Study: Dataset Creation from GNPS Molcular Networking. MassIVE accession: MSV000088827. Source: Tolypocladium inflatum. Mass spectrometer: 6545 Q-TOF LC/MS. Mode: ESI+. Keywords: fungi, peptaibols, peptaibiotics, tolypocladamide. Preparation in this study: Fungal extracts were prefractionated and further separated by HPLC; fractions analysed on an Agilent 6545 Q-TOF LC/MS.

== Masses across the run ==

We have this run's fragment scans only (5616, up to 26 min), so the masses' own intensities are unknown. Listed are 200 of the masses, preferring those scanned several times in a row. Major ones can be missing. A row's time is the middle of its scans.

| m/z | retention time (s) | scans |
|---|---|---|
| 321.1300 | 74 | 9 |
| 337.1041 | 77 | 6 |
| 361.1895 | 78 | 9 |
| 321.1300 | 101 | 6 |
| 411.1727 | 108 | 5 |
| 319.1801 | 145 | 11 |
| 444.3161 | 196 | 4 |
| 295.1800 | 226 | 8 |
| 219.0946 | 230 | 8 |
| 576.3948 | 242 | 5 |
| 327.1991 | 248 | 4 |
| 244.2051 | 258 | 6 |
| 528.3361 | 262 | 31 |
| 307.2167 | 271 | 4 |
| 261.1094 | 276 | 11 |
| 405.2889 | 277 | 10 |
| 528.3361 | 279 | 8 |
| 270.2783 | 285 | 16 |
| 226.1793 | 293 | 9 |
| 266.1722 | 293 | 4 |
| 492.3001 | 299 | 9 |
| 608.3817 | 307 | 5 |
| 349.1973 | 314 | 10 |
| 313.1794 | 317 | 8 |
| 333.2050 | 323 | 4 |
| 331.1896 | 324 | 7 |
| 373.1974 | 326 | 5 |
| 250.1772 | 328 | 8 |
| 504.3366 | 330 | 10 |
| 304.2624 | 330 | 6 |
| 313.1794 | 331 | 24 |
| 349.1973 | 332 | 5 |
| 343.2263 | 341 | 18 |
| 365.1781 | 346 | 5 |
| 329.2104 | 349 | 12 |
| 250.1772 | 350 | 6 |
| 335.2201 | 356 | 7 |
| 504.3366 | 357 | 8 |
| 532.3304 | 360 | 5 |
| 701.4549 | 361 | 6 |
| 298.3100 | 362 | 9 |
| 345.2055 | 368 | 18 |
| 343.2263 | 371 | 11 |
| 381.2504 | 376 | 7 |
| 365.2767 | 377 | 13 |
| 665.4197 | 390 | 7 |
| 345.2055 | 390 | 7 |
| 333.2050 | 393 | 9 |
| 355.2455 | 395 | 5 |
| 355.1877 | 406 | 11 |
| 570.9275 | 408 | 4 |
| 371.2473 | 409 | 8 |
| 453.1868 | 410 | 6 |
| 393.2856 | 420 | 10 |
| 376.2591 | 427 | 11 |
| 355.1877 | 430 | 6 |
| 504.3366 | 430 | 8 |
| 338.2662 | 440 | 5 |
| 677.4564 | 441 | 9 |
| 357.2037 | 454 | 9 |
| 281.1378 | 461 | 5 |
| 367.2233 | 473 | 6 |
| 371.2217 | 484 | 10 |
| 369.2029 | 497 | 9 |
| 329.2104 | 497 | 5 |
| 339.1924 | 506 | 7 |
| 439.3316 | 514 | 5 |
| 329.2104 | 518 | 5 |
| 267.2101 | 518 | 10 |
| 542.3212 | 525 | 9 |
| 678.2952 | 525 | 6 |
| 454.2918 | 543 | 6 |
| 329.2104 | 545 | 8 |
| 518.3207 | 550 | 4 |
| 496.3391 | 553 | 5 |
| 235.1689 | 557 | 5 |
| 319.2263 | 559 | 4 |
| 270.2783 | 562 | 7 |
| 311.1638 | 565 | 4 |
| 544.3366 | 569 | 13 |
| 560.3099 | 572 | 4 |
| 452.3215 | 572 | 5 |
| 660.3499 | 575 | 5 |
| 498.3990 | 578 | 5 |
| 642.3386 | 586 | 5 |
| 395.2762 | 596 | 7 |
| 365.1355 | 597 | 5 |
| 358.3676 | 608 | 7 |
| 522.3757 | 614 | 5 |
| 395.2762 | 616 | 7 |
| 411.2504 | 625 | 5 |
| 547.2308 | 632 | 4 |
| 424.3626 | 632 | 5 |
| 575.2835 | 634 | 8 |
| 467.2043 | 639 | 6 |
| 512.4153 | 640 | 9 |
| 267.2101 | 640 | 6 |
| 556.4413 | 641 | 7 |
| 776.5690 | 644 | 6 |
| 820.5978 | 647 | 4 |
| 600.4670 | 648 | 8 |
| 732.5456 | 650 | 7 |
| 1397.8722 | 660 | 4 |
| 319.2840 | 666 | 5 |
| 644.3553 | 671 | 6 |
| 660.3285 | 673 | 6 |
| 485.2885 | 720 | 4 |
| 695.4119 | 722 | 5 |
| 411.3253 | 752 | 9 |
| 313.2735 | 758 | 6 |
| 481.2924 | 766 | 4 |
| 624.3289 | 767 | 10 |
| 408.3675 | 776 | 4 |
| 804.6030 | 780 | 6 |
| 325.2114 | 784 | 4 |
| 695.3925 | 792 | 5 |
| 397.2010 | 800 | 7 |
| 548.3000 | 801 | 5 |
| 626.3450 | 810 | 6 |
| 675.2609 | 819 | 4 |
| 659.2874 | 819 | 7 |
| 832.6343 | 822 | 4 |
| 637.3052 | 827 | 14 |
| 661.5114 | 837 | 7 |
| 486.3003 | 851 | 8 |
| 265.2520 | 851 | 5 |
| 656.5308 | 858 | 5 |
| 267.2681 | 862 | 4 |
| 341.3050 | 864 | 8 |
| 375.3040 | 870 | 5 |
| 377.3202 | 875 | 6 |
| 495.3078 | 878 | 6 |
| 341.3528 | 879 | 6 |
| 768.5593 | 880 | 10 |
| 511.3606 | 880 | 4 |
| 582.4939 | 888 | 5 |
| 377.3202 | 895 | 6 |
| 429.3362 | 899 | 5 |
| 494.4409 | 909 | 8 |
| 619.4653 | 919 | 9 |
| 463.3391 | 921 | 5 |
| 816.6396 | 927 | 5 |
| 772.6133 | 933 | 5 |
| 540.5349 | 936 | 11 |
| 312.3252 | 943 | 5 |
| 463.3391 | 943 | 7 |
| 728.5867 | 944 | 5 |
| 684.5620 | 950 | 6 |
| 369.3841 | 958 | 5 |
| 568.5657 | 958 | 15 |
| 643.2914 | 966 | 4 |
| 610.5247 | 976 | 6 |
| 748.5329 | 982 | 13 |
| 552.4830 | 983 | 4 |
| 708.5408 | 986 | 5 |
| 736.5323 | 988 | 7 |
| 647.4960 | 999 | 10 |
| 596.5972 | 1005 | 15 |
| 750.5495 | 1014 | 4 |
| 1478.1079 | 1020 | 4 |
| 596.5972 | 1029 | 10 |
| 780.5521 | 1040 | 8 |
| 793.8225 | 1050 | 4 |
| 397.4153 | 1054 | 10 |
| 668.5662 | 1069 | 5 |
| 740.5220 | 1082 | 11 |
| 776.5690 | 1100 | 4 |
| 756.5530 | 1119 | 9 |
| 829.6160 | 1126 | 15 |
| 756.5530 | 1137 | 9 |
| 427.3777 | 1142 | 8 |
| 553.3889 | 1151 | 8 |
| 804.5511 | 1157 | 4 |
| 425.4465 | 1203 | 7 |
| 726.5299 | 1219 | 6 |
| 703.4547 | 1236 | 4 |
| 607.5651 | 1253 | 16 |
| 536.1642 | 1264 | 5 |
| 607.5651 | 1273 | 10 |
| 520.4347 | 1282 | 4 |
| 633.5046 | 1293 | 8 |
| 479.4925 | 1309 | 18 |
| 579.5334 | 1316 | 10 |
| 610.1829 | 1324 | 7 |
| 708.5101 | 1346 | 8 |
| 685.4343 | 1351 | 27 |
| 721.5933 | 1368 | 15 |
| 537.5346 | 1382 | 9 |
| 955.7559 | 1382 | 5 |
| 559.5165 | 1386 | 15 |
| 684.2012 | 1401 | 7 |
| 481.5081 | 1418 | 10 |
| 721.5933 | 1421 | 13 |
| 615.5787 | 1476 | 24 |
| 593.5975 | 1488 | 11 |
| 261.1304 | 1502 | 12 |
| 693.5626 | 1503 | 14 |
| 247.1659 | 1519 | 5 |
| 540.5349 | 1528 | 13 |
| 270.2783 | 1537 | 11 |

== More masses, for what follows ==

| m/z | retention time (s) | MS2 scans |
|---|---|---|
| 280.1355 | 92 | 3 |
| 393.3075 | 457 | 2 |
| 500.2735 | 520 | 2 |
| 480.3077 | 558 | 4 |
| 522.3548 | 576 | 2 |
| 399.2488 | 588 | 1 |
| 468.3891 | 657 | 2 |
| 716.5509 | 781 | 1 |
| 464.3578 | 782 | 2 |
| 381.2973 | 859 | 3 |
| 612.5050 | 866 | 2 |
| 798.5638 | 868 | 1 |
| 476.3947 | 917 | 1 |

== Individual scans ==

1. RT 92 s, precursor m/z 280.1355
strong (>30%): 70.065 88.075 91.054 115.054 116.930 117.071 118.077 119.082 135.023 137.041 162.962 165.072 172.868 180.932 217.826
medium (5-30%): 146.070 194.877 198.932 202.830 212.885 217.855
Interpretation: [M+H]+ of C15H21NO2S, probably 2-Methyl-4'-(methylthio)-2-morpholinopropiophenone, CSc1ccc(C(=O)C(C)(C)N2CCOCC2)cc1. A better scan would help confirm this.
Fragment ions:
- 165.072 C10H13S+
- 137.041 C8H9S+
- 118.077 C9H10+•
- 115.054 C9H7+
- 91.054 C7H7+
- 88.075 C4H10NO+ (piece *N1CCOCC1)
- 70.065 C4H8N+
Candidates for C15H21NO2S [M+H]+, with the chance of each:
- 2-Methyl-4'-(methylthio)-2-morpholinopropiophenone, CSc1ccc(C(=O)C(C)(C)N2CCOCC2)cc1, p=0.77
- something else, p=0.23

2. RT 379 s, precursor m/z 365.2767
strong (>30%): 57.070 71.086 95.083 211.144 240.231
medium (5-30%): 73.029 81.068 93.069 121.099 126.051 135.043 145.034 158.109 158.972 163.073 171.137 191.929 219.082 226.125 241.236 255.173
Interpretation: [M+Na]+ of C19H38N2O3: Lauramidopropyl betaine, CCCCCCCCCCCC(=O)NCCC[N+](C)(C)CC(=O)[O-], or an isomer much like it.
Fragment ions:
- 240.231 C15H30NO+
- 211.144 C11H19N2O2+
- 163.073 C8H12NaO2+
- 93.069 C7H9+
- 73.029 C3H5O2+
- 71.086 C5H11+
- 57.070 C4H9+

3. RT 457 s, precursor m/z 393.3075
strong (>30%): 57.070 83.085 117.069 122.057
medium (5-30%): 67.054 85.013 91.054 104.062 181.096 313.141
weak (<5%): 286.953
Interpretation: [M+Na]+ of C21H42N2O3; a weak lead is Myristamidopropyl betaine, CCCCCCCCCCCCCC(=O)NCCC[N+](C)(C)CC(=O)[O-] or something close to it. Likely class: Carboxylic acids and derivatives. A better scan would help confirm this.
Fragment ions:
- 122.057 C5H9NNaO+
- 104.062 C8H8+•
- 91.054 C7H7+
- 83.085 C6H11+
- 67.054 C5H7+
- 57.070 C4H9+

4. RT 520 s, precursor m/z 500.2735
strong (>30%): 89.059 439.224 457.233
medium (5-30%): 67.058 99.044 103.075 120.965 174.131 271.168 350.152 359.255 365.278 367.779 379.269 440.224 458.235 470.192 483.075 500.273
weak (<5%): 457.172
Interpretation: Probably LPE 18:2, C23H44NO7P, as [M+Na]+.

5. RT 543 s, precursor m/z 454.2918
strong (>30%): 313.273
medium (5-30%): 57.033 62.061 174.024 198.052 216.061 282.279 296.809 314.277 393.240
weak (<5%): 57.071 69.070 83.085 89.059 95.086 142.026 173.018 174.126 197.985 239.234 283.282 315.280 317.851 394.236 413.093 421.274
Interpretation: Level 3: LPE 16:0 | C21H44NO7P | [M+H]+.
Fragment ions:
- 393.240 C19H38O6P+ (C2H7NO lost)
- 313.273 C19H37O3+
- 282.279 C18H36NO+
- 198.052 C5H13NO5P+
- 142.026 C2H9NO4P+
- 69.070 C5H9+
- 62.061 C2H8NO+
- 57.033 C3H5O+

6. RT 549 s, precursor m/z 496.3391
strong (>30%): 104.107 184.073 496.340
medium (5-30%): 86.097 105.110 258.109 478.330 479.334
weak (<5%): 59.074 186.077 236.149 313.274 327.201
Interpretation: LPC 16:0, C24H50NO7P, [M+H]+; lysophosphatidylcholine by its class-specific fragments. Branching and the place of the chain on the backbone are not determined.
Fragment ions:
- 496.340 precursor
- 478.330 C24H49NO6P+ (H2O lost)
- 258.109 C8H21NO6P+
- 184.073 C5H15NO4P+
- 104.107 C5H14NO+
- 86.097 C5H12N+

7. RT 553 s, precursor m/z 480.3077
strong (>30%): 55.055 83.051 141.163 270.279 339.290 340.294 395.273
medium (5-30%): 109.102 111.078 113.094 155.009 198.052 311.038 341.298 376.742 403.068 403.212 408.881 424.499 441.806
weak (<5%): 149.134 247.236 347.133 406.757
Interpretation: lysophosphatidylethanolamine; LPE 18:1; C23H46NO7P; [M+H]+. The chain is known only by its carbons and double bonds.
Fragment ions:
- 270.279 C17H36NO+
- 198.052 C5H13NO5P+
- 155.009 C3H8O5P+
- 141.163 C10H21+
- 109.102 C8H13+

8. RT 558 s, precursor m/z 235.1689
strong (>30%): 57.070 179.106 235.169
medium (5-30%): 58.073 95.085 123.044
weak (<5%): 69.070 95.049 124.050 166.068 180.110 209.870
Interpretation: [M+H]+ of C15H22O2, probably 3,5-Ditert-butyl-4-hydroxybenzaldehyde, CC(C)(C)c1cc(C=O)cc(C(C)(C)C)c1O.
Fragment ions:
- 235.169 precursor
- 179.106 C11H15O2+ (piece *c1cc(C=O)cc(C(C)(C)C)c1O)
- 123.044 C7H7O2+
- 95.085 C7H11+
- 95.049 C6H7O+
- 69.070 C5H9+
- 57.070 C4H9+ (piece *C(C)(C)C)
Candidates for C15H22O2 [M+H]+, with the chance of each:
- 3,5-Ditert-butyl-4-hydroxybenzaldehyde, CC(C)(C)c1cc(C=O)cc(C(C)(C)C)c1O, p=0.87
- 3,5-Di-tert-butylsalicylaldehyde, CC(C)(C)c1cc(C=O)c(O)c(C(C)(C)C)c1, p=0.06
- something else, p=0.07

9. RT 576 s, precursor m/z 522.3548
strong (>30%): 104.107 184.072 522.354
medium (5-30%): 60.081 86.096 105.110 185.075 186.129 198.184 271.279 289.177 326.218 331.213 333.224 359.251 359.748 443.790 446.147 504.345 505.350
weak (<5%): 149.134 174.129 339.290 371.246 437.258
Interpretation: Fragments are those of a lysophosphatidylcholine. Mass fits LPC 18:1, C26H52NO7P, as [M+H]+. The chain is known only by its carbons and double bonds.
Fragment ions:
- 522.354 precursor
- 504.345 C26H51NO6P+ (H2O lost)
- 198.184 C12H24NO+
- 184.072 C5H15NO4P+
- 104.107 C5H14NO+
- 86.096 C5H12N+
- 60.081 C3H10N+

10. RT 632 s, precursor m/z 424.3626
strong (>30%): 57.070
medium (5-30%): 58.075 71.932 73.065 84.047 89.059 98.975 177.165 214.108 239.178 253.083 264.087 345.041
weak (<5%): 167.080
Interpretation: [M+NH4]+ of C22H46O6; a weak lead is Laureth-5, CCCCCCCCCCCCOCCOCCOCCOCCOCCO or something close to it.

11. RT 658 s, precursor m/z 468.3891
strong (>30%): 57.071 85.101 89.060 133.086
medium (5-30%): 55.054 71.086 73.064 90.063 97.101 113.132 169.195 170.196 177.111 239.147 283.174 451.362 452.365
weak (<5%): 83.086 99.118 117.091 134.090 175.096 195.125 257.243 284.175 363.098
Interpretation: [M+NH4]+ of C24H50O7; a weak lead is Hexaethylene glycol monododecyl ether, CCCCCCCCCCCCOCCOCCOCCOCCOCCOCCO or something close to it. Likely class: Organooxygen compounds.
Fragment ions:
- 451.362 C24H51O7+ (NH3 lost)
- 283.174 C12H27O7+
- 169.195 C12H25+
- 113.132 C8H17+
- 97.101 C7H13+
- 85.101 C6H13+
- 73.064 C4H9O+
- 71.086 C5H11+
- 57.071 C4H9+
- 55.054 C4H7+

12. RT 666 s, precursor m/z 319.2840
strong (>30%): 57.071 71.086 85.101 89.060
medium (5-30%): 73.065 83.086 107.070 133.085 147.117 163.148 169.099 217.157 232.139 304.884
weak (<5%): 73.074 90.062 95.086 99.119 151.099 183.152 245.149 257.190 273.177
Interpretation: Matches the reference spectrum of Triethylene Glycol Monododecyl Ether. Formula C18H38O4, ion [M+H]+, structure CCCCCCCCCCCCOCCOCCOCCO. Chain, branch and double-bond positions are not determined.
Fragment ions:
- 85.101 C6H13+
- 71.086 C5H11+
- 57.071 C4H9+

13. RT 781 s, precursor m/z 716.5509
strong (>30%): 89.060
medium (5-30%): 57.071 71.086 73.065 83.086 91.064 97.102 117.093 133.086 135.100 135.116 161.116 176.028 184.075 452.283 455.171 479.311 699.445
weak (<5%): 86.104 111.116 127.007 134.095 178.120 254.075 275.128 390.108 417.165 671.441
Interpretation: [M+NH4]+ of C36H74O12; a weak lead is CCCCCCCCCCCCCCOCCOCCOCCOCCOCCOCCOCCOCCOCCOCCOCCO or something close to it.
Fragment ions:
- 275.128 C16H19O4+
- 184.075 C12H10NO+
- 135.116 C10H15+
- 133.086 C6H13O3+
- 111.116 C8H15+
- 97.102 C7H13+
- 89.060 C4H9O2+
- 83.086 C6H11+
- 73.065 C4H9O+
- 71.086 C5H11+
Candidates for C36H74O12 [M+NH4]+, with the chance of each:
- CCCCCCCCCCCCCCOCCOCCOCCOCCOCCOCCOCCOCCOCCOCCOCCO, p=0.20
- CCCCCCCCCCCCOCC(CC)OCCOCCOCCOCCOCCOCCOCCOCCOCCOCCO, p=0.06
- something else, p=0.74

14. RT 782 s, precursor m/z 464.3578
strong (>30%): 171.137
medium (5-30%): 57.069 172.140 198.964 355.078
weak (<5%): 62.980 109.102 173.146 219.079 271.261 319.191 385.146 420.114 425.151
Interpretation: [M+NH4]+ of C24H46O7, probably Tetraethylene glycol di(2-ethylhexanoate), CCCCC(CC)C(=O)OCCOCCOCCOCCOC(=O)C(CC)CCCC. Likely class: Fatty Acyls. A better scan would help confirm this.
Fragment ions:
- 171.137 C10H19O2+ (piece *CCOC(=O)C(CC)CCCC)
- 57.069 C4H9+ (piece *CCCC)
Candidates for C24H46O7 [M+NH4]+, with the chance of each:
- Tetraethylene glycol di(2-ethylhexanoate), CCCCC(CC)C(=O)OCCOCCOCCOCCOC(=O)C(CC)CCCC, p=0.85
- something else, p=0.15

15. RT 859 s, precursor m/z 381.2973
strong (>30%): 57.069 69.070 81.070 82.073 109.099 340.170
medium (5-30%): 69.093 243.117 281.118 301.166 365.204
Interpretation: Probably MG 18:0, C21H42O4, as [M+Na]+. This ion alone may not settle the call.
Fragment ions:
- 81.070 C6H9+
- 69.070 C5H9+
- 57.069 C4H9+

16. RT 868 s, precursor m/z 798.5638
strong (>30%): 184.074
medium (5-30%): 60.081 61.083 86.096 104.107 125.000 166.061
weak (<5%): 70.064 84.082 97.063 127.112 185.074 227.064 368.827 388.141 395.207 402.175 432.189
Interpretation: [M+H]+ of PC 36:4;O, C44H80NO9P.
Fragment ions:
- 184.074 C5H15NO4P+
- 125.000 C2H6O4P+
- 104.107 C5H14NO+
- 86.096 C5H12N+
- 60.081 C3H10N+

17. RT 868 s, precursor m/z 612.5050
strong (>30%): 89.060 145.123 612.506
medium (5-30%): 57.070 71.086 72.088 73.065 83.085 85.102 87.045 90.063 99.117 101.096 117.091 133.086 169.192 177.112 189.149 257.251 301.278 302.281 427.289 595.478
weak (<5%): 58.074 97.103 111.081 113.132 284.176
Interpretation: [M+NH4]+ of C32H66O9; a weak lead is CCCCCCCCCCCCOCCOCCOCCOCCOCCOCCOCCOCCOCCCC or something close to it. Likely class: Organooxygen compounds.
Fragment ions:
- 612.506 precursor
- 595.478 C32H67O9+ (NH3 lost)
- 427.289 C20H43O9+
- 189.149 C10H21O3+
- 117.091 C6H13O2+
- 113.132 C8H17+
- 111.081 C7H11O+
- 101.096 C6H13O+
- 99.117 C7H15+
- 85.102 C6H13+
- 83.085 C6H11+
- 73.065 C4H9O+
- 71.086 C5H11+
- 57.070 C4H9+

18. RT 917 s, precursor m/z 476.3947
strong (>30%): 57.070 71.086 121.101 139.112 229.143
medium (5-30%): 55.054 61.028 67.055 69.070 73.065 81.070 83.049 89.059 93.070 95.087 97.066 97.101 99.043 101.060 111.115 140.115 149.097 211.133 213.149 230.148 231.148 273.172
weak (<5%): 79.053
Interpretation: [M+NH4]+ of C26H50O6; a weak lead is bis(2-hexoxyethyl) decanedioate, CCCCCCOCCOC(=O)CCCCCCCCC(=O)OCCOCCCCCC or something close to it.
Fragment ions:
- 229.143 C12H21O4+
- 213.149 C12H21O3+
- 211.133 C12H19O3+
- 139.112 C9H15O+
- 121.101 C9H13+
- 101.060 C5H9O2+
- 99.043 C5H7O2+
- 97.101 C7H13+
- 93.070 C7H9+
- 83.049 C5H7O+
- 81.070 C6H9+
- 79.053 C6H7+
- 73.065 C4H9O+
- 71.086 C5H11+
- 69.070 C5H9+
- 67.055 C5H7+
- 61.028 C2H5O2+
- 57.070 C4H9+
- 55.054 C4H7+

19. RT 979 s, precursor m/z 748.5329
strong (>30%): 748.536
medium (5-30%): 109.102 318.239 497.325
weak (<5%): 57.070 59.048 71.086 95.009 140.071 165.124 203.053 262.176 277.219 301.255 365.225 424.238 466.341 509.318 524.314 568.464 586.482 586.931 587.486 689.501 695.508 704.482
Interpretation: Probably HexCer 35:3;O3, C41H75NO9, as [M+Na]+. This ion alone may not settle the call.
Fragment ions:
- 748.536 precursor
- 704.482 C39H69NaO9+•
- 695.508 C40H71O9+ (CH4NNa lost)
- 586.482 C37H64NO4+
- 365.225 C28H29+
- 203.053 C6H12NaO6+
- 140.071 C7H10NO2+
- 71.086 C5H11+
- 57.070 C4H9+

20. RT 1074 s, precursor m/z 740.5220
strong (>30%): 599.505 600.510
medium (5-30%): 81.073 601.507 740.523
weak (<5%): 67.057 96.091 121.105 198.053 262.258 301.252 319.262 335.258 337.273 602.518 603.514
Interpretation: Fragments are those of a phosphatidylethanolamine. Mass fits PE 36:4, C41H74NO8P, as [M+H]+.
Fragment ions:
- 740.523 precursor
- 601.507 C38H67NO4+•
- 600.510 C35H71NO4P+

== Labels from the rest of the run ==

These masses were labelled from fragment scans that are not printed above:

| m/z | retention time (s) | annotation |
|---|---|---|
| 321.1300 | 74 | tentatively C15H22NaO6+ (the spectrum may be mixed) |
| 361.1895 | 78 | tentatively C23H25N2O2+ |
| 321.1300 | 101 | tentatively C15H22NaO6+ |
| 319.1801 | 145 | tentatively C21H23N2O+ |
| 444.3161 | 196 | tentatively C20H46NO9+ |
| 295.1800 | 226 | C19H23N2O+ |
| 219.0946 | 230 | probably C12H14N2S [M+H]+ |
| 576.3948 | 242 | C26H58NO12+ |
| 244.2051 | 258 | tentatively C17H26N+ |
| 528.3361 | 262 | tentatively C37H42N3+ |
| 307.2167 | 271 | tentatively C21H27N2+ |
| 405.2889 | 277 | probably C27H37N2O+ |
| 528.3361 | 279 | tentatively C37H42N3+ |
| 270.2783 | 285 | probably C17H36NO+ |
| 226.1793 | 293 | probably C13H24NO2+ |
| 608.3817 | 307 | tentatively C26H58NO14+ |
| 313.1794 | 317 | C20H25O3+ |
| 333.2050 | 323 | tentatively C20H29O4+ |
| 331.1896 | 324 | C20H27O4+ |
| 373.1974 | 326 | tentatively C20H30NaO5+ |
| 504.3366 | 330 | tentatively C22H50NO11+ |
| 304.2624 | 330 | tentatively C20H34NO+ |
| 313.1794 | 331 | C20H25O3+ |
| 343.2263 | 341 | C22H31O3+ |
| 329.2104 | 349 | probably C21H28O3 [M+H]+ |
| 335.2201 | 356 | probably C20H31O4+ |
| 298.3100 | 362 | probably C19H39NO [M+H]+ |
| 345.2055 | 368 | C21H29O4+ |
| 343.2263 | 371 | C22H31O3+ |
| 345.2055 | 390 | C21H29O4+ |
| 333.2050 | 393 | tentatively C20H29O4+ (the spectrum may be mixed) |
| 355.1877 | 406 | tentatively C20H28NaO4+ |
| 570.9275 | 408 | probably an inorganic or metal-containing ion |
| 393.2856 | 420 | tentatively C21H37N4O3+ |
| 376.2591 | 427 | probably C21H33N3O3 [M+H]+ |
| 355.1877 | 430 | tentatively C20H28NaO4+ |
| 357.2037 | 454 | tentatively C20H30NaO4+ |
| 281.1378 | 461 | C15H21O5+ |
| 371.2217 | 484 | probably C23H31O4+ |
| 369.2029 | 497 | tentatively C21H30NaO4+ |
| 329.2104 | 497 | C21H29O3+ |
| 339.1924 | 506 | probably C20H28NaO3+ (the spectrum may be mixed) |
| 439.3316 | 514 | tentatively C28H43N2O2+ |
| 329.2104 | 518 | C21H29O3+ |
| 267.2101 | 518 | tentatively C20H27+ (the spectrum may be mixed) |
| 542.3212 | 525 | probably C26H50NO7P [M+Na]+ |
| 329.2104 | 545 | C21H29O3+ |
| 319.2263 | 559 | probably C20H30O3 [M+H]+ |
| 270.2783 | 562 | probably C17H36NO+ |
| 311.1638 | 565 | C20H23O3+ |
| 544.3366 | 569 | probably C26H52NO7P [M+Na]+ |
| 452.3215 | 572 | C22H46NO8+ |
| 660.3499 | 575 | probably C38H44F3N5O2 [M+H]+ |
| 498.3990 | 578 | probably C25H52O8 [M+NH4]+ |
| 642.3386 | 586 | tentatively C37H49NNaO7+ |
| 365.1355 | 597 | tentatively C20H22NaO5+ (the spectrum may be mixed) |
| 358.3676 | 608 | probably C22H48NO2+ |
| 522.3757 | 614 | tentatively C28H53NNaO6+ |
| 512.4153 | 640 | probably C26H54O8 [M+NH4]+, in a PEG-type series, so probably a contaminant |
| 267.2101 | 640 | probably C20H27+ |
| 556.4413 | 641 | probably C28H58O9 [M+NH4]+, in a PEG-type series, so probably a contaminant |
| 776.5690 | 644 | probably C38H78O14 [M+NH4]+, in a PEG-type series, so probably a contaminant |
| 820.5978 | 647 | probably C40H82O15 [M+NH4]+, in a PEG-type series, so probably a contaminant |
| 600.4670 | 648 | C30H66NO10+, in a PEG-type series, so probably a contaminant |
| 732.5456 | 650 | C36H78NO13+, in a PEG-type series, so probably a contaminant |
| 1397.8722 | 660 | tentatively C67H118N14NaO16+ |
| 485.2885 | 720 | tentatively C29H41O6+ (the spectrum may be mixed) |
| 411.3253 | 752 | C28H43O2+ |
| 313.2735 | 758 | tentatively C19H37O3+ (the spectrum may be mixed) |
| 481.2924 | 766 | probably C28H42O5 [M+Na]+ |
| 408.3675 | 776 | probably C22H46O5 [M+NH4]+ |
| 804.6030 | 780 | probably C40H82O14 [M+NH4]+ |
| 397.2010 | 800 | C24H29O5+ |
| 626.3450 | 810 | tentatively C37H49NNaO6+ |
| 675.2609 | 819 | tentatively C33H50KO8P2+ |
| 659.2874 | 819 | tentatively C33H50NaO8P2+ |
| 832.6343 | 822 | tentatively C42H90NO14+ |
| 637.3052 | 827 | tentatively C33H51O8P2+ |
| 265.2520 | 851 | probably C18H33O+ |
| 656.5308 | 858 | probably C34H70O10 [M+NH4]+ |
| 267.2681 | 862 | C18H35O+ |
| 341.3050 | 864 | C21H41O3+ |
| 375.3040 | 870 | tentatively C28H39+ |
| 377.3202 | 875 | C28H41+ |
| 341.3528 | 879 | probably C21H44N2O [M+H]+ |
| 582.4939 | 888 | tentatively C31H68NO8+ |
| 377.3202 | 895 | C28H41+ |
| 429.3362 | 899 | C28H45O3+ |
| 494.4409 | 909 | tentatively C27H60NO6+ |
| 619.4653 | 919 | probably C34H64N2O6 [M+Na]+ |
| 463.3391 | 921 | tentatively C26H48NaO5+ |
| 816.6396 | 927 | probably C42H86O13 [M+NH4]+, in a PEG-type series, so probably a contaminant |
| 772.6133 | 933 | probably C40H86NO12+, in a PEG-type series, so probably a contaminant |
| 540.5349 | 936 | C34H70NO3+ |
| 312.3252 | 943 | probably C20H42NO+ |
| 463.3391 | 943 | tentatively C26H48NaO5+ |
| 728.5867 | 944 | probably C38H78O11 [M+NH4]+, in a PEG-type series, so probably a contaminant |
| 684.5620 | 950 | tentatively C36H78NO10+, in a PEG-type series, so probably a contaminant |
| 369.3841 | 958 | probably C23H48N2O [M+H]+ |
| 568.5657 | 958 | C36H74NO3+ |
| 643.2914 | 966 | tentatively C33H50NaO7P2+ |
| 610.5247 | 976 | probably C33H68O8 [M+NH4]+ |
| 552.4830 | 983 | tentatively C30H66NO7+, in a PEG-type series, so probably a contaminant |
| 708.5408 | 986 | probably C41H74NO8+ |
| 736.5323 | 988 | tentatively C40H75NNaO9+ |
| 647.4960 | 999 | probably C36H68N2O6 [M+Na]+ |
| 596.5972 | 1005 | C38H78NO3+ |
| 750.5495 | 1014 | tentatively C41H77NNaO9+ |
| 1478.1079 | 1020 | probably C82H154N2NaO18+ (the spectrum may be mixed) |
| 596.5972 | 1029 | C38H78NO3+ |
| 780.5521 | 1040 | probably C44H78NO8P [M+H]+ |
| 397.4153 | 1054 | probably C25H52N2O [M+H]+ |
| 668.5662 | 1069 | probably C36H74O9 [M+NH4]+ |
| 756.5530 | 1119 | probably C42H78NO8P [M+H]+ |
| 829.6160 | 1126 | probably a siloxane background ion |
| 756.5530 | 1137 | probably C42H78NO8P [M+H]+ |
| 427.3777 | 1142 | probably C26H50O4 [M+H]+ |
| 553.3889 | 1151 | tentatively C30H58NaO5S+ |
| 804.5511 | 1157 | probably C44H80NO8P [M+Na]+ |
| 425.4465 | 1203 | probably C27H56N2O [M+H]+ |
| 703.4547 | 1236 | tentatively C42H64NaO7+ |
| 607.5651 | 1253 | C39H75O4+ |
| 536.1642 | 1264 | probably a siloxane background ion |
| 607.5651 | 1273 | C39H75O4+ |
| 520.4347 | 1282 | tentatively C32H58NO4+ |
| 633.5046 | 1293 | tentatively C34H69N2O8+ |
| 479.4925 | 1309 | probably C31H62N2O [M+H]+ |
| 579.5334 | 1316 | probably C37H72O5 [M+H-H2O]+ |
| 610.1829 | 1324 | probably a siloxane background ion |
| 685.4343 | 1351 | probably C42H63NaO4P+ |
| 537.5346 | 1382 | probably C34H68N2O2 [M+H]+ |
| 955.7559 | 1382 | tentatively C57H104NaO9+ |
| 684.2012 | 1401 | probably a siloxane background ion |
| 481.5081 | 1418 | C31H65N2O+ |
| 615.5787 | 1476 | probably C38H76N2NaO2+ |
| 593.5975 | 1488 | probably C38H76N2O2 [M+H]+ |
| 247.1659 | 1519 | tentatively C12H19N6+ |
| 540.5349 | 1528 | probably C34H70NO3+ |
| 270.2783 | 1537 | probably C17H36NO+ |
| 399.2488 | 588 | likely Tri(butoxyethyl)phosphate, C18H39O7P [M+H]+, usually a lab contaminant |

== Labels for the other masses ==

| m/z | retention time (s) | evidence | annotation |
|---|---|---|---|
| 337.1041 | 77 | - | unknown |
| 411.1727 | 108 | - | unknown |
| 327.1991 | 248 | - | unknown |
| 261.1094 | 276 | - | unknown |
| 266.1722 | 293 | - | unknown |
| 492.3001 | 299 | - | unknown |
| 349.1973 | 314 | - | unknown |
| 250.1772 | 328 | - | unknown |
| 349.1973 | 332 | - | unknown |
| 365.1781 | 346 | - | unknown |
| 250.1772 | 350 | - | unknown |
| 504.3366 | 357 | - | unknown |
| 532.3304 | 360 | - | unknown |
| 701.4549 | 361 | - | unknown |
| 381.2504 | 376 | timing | probably [M+K]+ of the molecule that gives 365.2767 (Lauramidopropyl betaine or an isomer), usually a lab contaminant |
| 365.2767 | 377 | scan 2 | Lauramidopropyl betaine or an isomer, C19H38N2O3 [M+Na]+, usually a lab contaminant |
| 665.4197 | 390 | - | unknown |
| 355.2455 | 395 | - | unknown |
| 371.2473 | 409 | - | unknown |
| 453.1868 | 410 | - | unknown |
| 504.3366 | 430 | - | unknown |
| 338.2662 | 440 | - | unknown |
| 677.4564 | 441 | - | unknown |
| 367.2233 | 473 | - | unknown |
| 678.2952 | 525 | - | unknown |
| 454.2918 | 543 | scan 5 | LPE 16:0, C21H44NO7P [M+H]+ |
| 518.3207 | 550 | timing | probably [M+Na]+ of the molecule that gives 496.3391 (LPC 16:0) |
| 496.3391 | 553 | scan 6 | LPC 16:0, C24H50NO7P [M+H]+ |
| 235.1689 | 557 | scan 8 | likely 3,5-Ditert-butyl-4-hydroxybenzaldehyde, C15H22O2 [M+H]+, usually a lab contaminant |
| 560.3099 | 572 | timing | probably [M+K]+ of the molecule that gives 522.3548 (LPC 18:1) |
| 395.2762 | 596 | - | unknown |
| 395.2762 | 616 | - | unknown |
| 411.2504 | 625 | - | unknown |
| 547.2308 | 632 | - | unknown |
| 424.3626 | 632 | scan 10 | tentatively Laureth-5 or an isomer, C22H46O6 [M+NH4]+, usually a lab contaminant |
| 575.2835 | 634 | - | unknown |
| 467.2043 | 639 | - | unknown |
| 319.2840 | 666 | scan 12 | putatively Triethylene Glycol Monododecyl Ether or an isomer, C18H38O4 [M+H]+, usually a lab contaminant |
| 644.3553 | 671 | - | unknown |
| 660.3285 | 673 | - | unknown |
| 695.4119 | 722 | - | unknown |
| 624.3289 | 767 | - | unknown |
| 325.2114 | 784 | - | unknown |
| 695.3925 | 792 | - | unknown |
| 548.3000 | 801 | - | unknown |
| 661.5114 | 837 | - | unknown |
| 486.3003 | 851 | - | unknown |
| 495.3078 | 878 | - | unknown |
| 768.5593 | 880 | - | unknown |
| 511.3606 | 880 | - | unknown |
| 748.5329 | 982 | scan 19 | likely HexCer 35:3;O3, C41H75NO9 [M+Na]+ |
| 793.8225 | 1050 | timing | probably [2M+H]+ of the molecule that gives 397.4153 (C25H52N2O) |
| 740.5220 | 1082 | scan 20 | PE 36:4, C41H74NO8P [M+H]+ |
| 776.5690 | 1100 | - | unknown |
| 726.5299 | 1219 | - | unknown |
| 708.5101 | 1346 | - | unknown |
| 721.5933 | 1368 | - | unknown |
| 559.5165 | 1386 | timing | probably [M+Na]+ of the molecule that gives 537.5346 (C34H68N2O2) |
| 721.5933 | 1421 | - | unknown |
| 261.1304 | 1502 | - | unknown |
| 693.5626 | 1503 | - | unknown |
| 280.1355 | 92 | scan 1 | likely 2-Methyl-4'-(methylthio)-2-morpholinopropiophenone, C15H21NO2S [M+H]+, usually a lab contaminant |
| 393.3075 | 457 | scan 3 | tentatively Myristamidopropyl betaine or an isomer, C21H42N2O3 [M+Na]+, usually a lab contaminant |
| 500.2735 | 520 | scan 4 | likely LPE 18:2, C23H44NO7P [M+Na]+ |
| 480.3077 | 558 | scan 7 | LPE 18:1, C23H46NO7P [M+H]+ |
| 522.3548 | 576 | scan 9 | LPC 18:1, C26H52NO7P [M+H]+ |
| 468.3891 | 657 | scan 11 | tentatively Hexaethylene glycol monododecyl ether or an isomer, C24H50O7 [M+NH4]+, usually a lab contaminant |
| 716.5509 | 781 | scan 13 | tentatively CCCCCCCCCCCCCCOCCOCCOCCOCCOCCOCCOCCOCCOCCOCCOCCO or an isomer, C36H74O12 [M+NH4]+, usually a lab contaminant |
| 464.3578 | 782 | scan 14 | likely Tetraethylene glycol di(2-ethylhexanoate), C24H46O7 [M+NH4]+, usually a lab contaminant |
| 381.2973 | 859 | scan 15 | likely MG 18:0, C21H42O4 [M+Na]+ |
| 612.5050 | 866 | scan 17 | tentatively CCCCCCCCCCCCOCCOCCOCCOCCOCCOCCOCCOCCOCCCC or an isomer, C32H66O9 [M+NH4]+, usually a lab contaminant |
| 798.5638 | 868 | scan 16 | PC 36:4;O, C44H80NO9P [M+H]+ |
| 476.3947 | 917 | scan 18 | tentatively bis(2-hexoxyethyl) decanedioate or an isomer, C26H50O6 [M+NH4]+ |

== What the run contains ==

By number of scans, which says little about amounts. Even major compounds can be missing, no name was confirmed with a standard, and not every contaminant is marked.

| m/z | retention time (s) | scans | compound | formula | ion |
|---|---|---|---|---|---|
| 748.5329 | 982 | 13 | likely HexCer 35:3;O3 | C41H75NO9 | [M+Na]+ |
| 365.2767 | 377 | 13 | Lauramidopropyl betaine or an isomer, usually a lab contaminant | C19H38N2O3 | [M+Na]+ |
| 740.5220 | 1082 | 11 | PE 36:4 | C41H74NO8P | [M+H]+ |
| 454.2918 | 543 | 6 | LPE 16:0 | C21H44NO7P | [M+H]+ |
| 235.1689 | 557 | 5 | likely 3,5-Ditert-butyl-4-hydroxybenzaldehyde, usually a lab contaminant | C15H22O2 | [M+H]+ |
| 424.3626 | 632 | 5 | tentatively Laureth-5 or an isomer, usually a lab contaminant | C22H46O6 | [M+NH4]+ |
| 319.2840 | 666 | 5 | putatively Triethylene Glycol Monododecyl Ether or an isomer, usually a lab contaminant | C18H38O4 | [M+H]+ |
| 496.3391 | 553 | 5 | LPC 16:0 | C24H50NO7P | [M+H]+ |
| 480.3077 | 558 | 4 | LPE 18:1 | C23H46NO7P | [M+H]+ |
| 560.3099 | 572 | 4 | LPC 18:1 | C26H52NO7P | probably [M+K]+ |
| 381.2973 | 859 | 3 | likely MG 18:0 | C21H42O4 | [M+Na]+ |
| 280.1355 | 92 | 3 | likely 2-Methyl-4'-(methylthio)-2-morpholinopropiophenone, usually a lab contaminant | C15H21NO2S | [M+H]+ |
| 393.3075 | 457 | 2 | tentatively Myristamidopropyl betaine or an isomer, usually a lab contaminant | C21H42N2O3 | [M+Na]+ |
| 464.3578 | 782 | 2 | likely Tetraethylene glycol di(2-ethylhexanoate), usually a lab contaminant | C24H46O7 | [M+NH4]+ |
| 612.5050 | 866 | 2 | tentatively CCCCCCCCCCCCOCCOCCOCCOCCOCCOCCOCCOCCOCCCC or an isomer, usually a lab contaminant | C32H66O9 | [M+NH4]+ |
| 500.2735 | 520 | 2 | likely LPE 18:2 | C23H44NO7P | [M+Na]+ |
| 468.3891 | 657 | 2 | tentatively Hexaethylene glycol monododecyl ether or an isomer, usually a lab contaminant | C24H50O7 | [M+NH4]+ |
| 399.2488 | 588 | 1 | likely Tri(butoxyethyl)phosphate, usually a lab contaminant | C18H39O7P | [M+H]+ |
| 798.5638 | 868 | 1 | PC 36:4;O | C44H80NO9P | [M+H]+ |
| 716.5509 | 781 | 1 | tentatively CCCCCCCCCCCCCCOCCOCCOCCOCCOCCOCCOCCOCCOCCOCCOCCO or an isomer, usually a lab contaminant | C36H74O12 | [M+NH4]+ |
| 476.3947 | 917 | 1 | tentatively bis(2-hexoxyethyl) decanedioate or an isomer | C26H50O6 | [M+NH4]+ |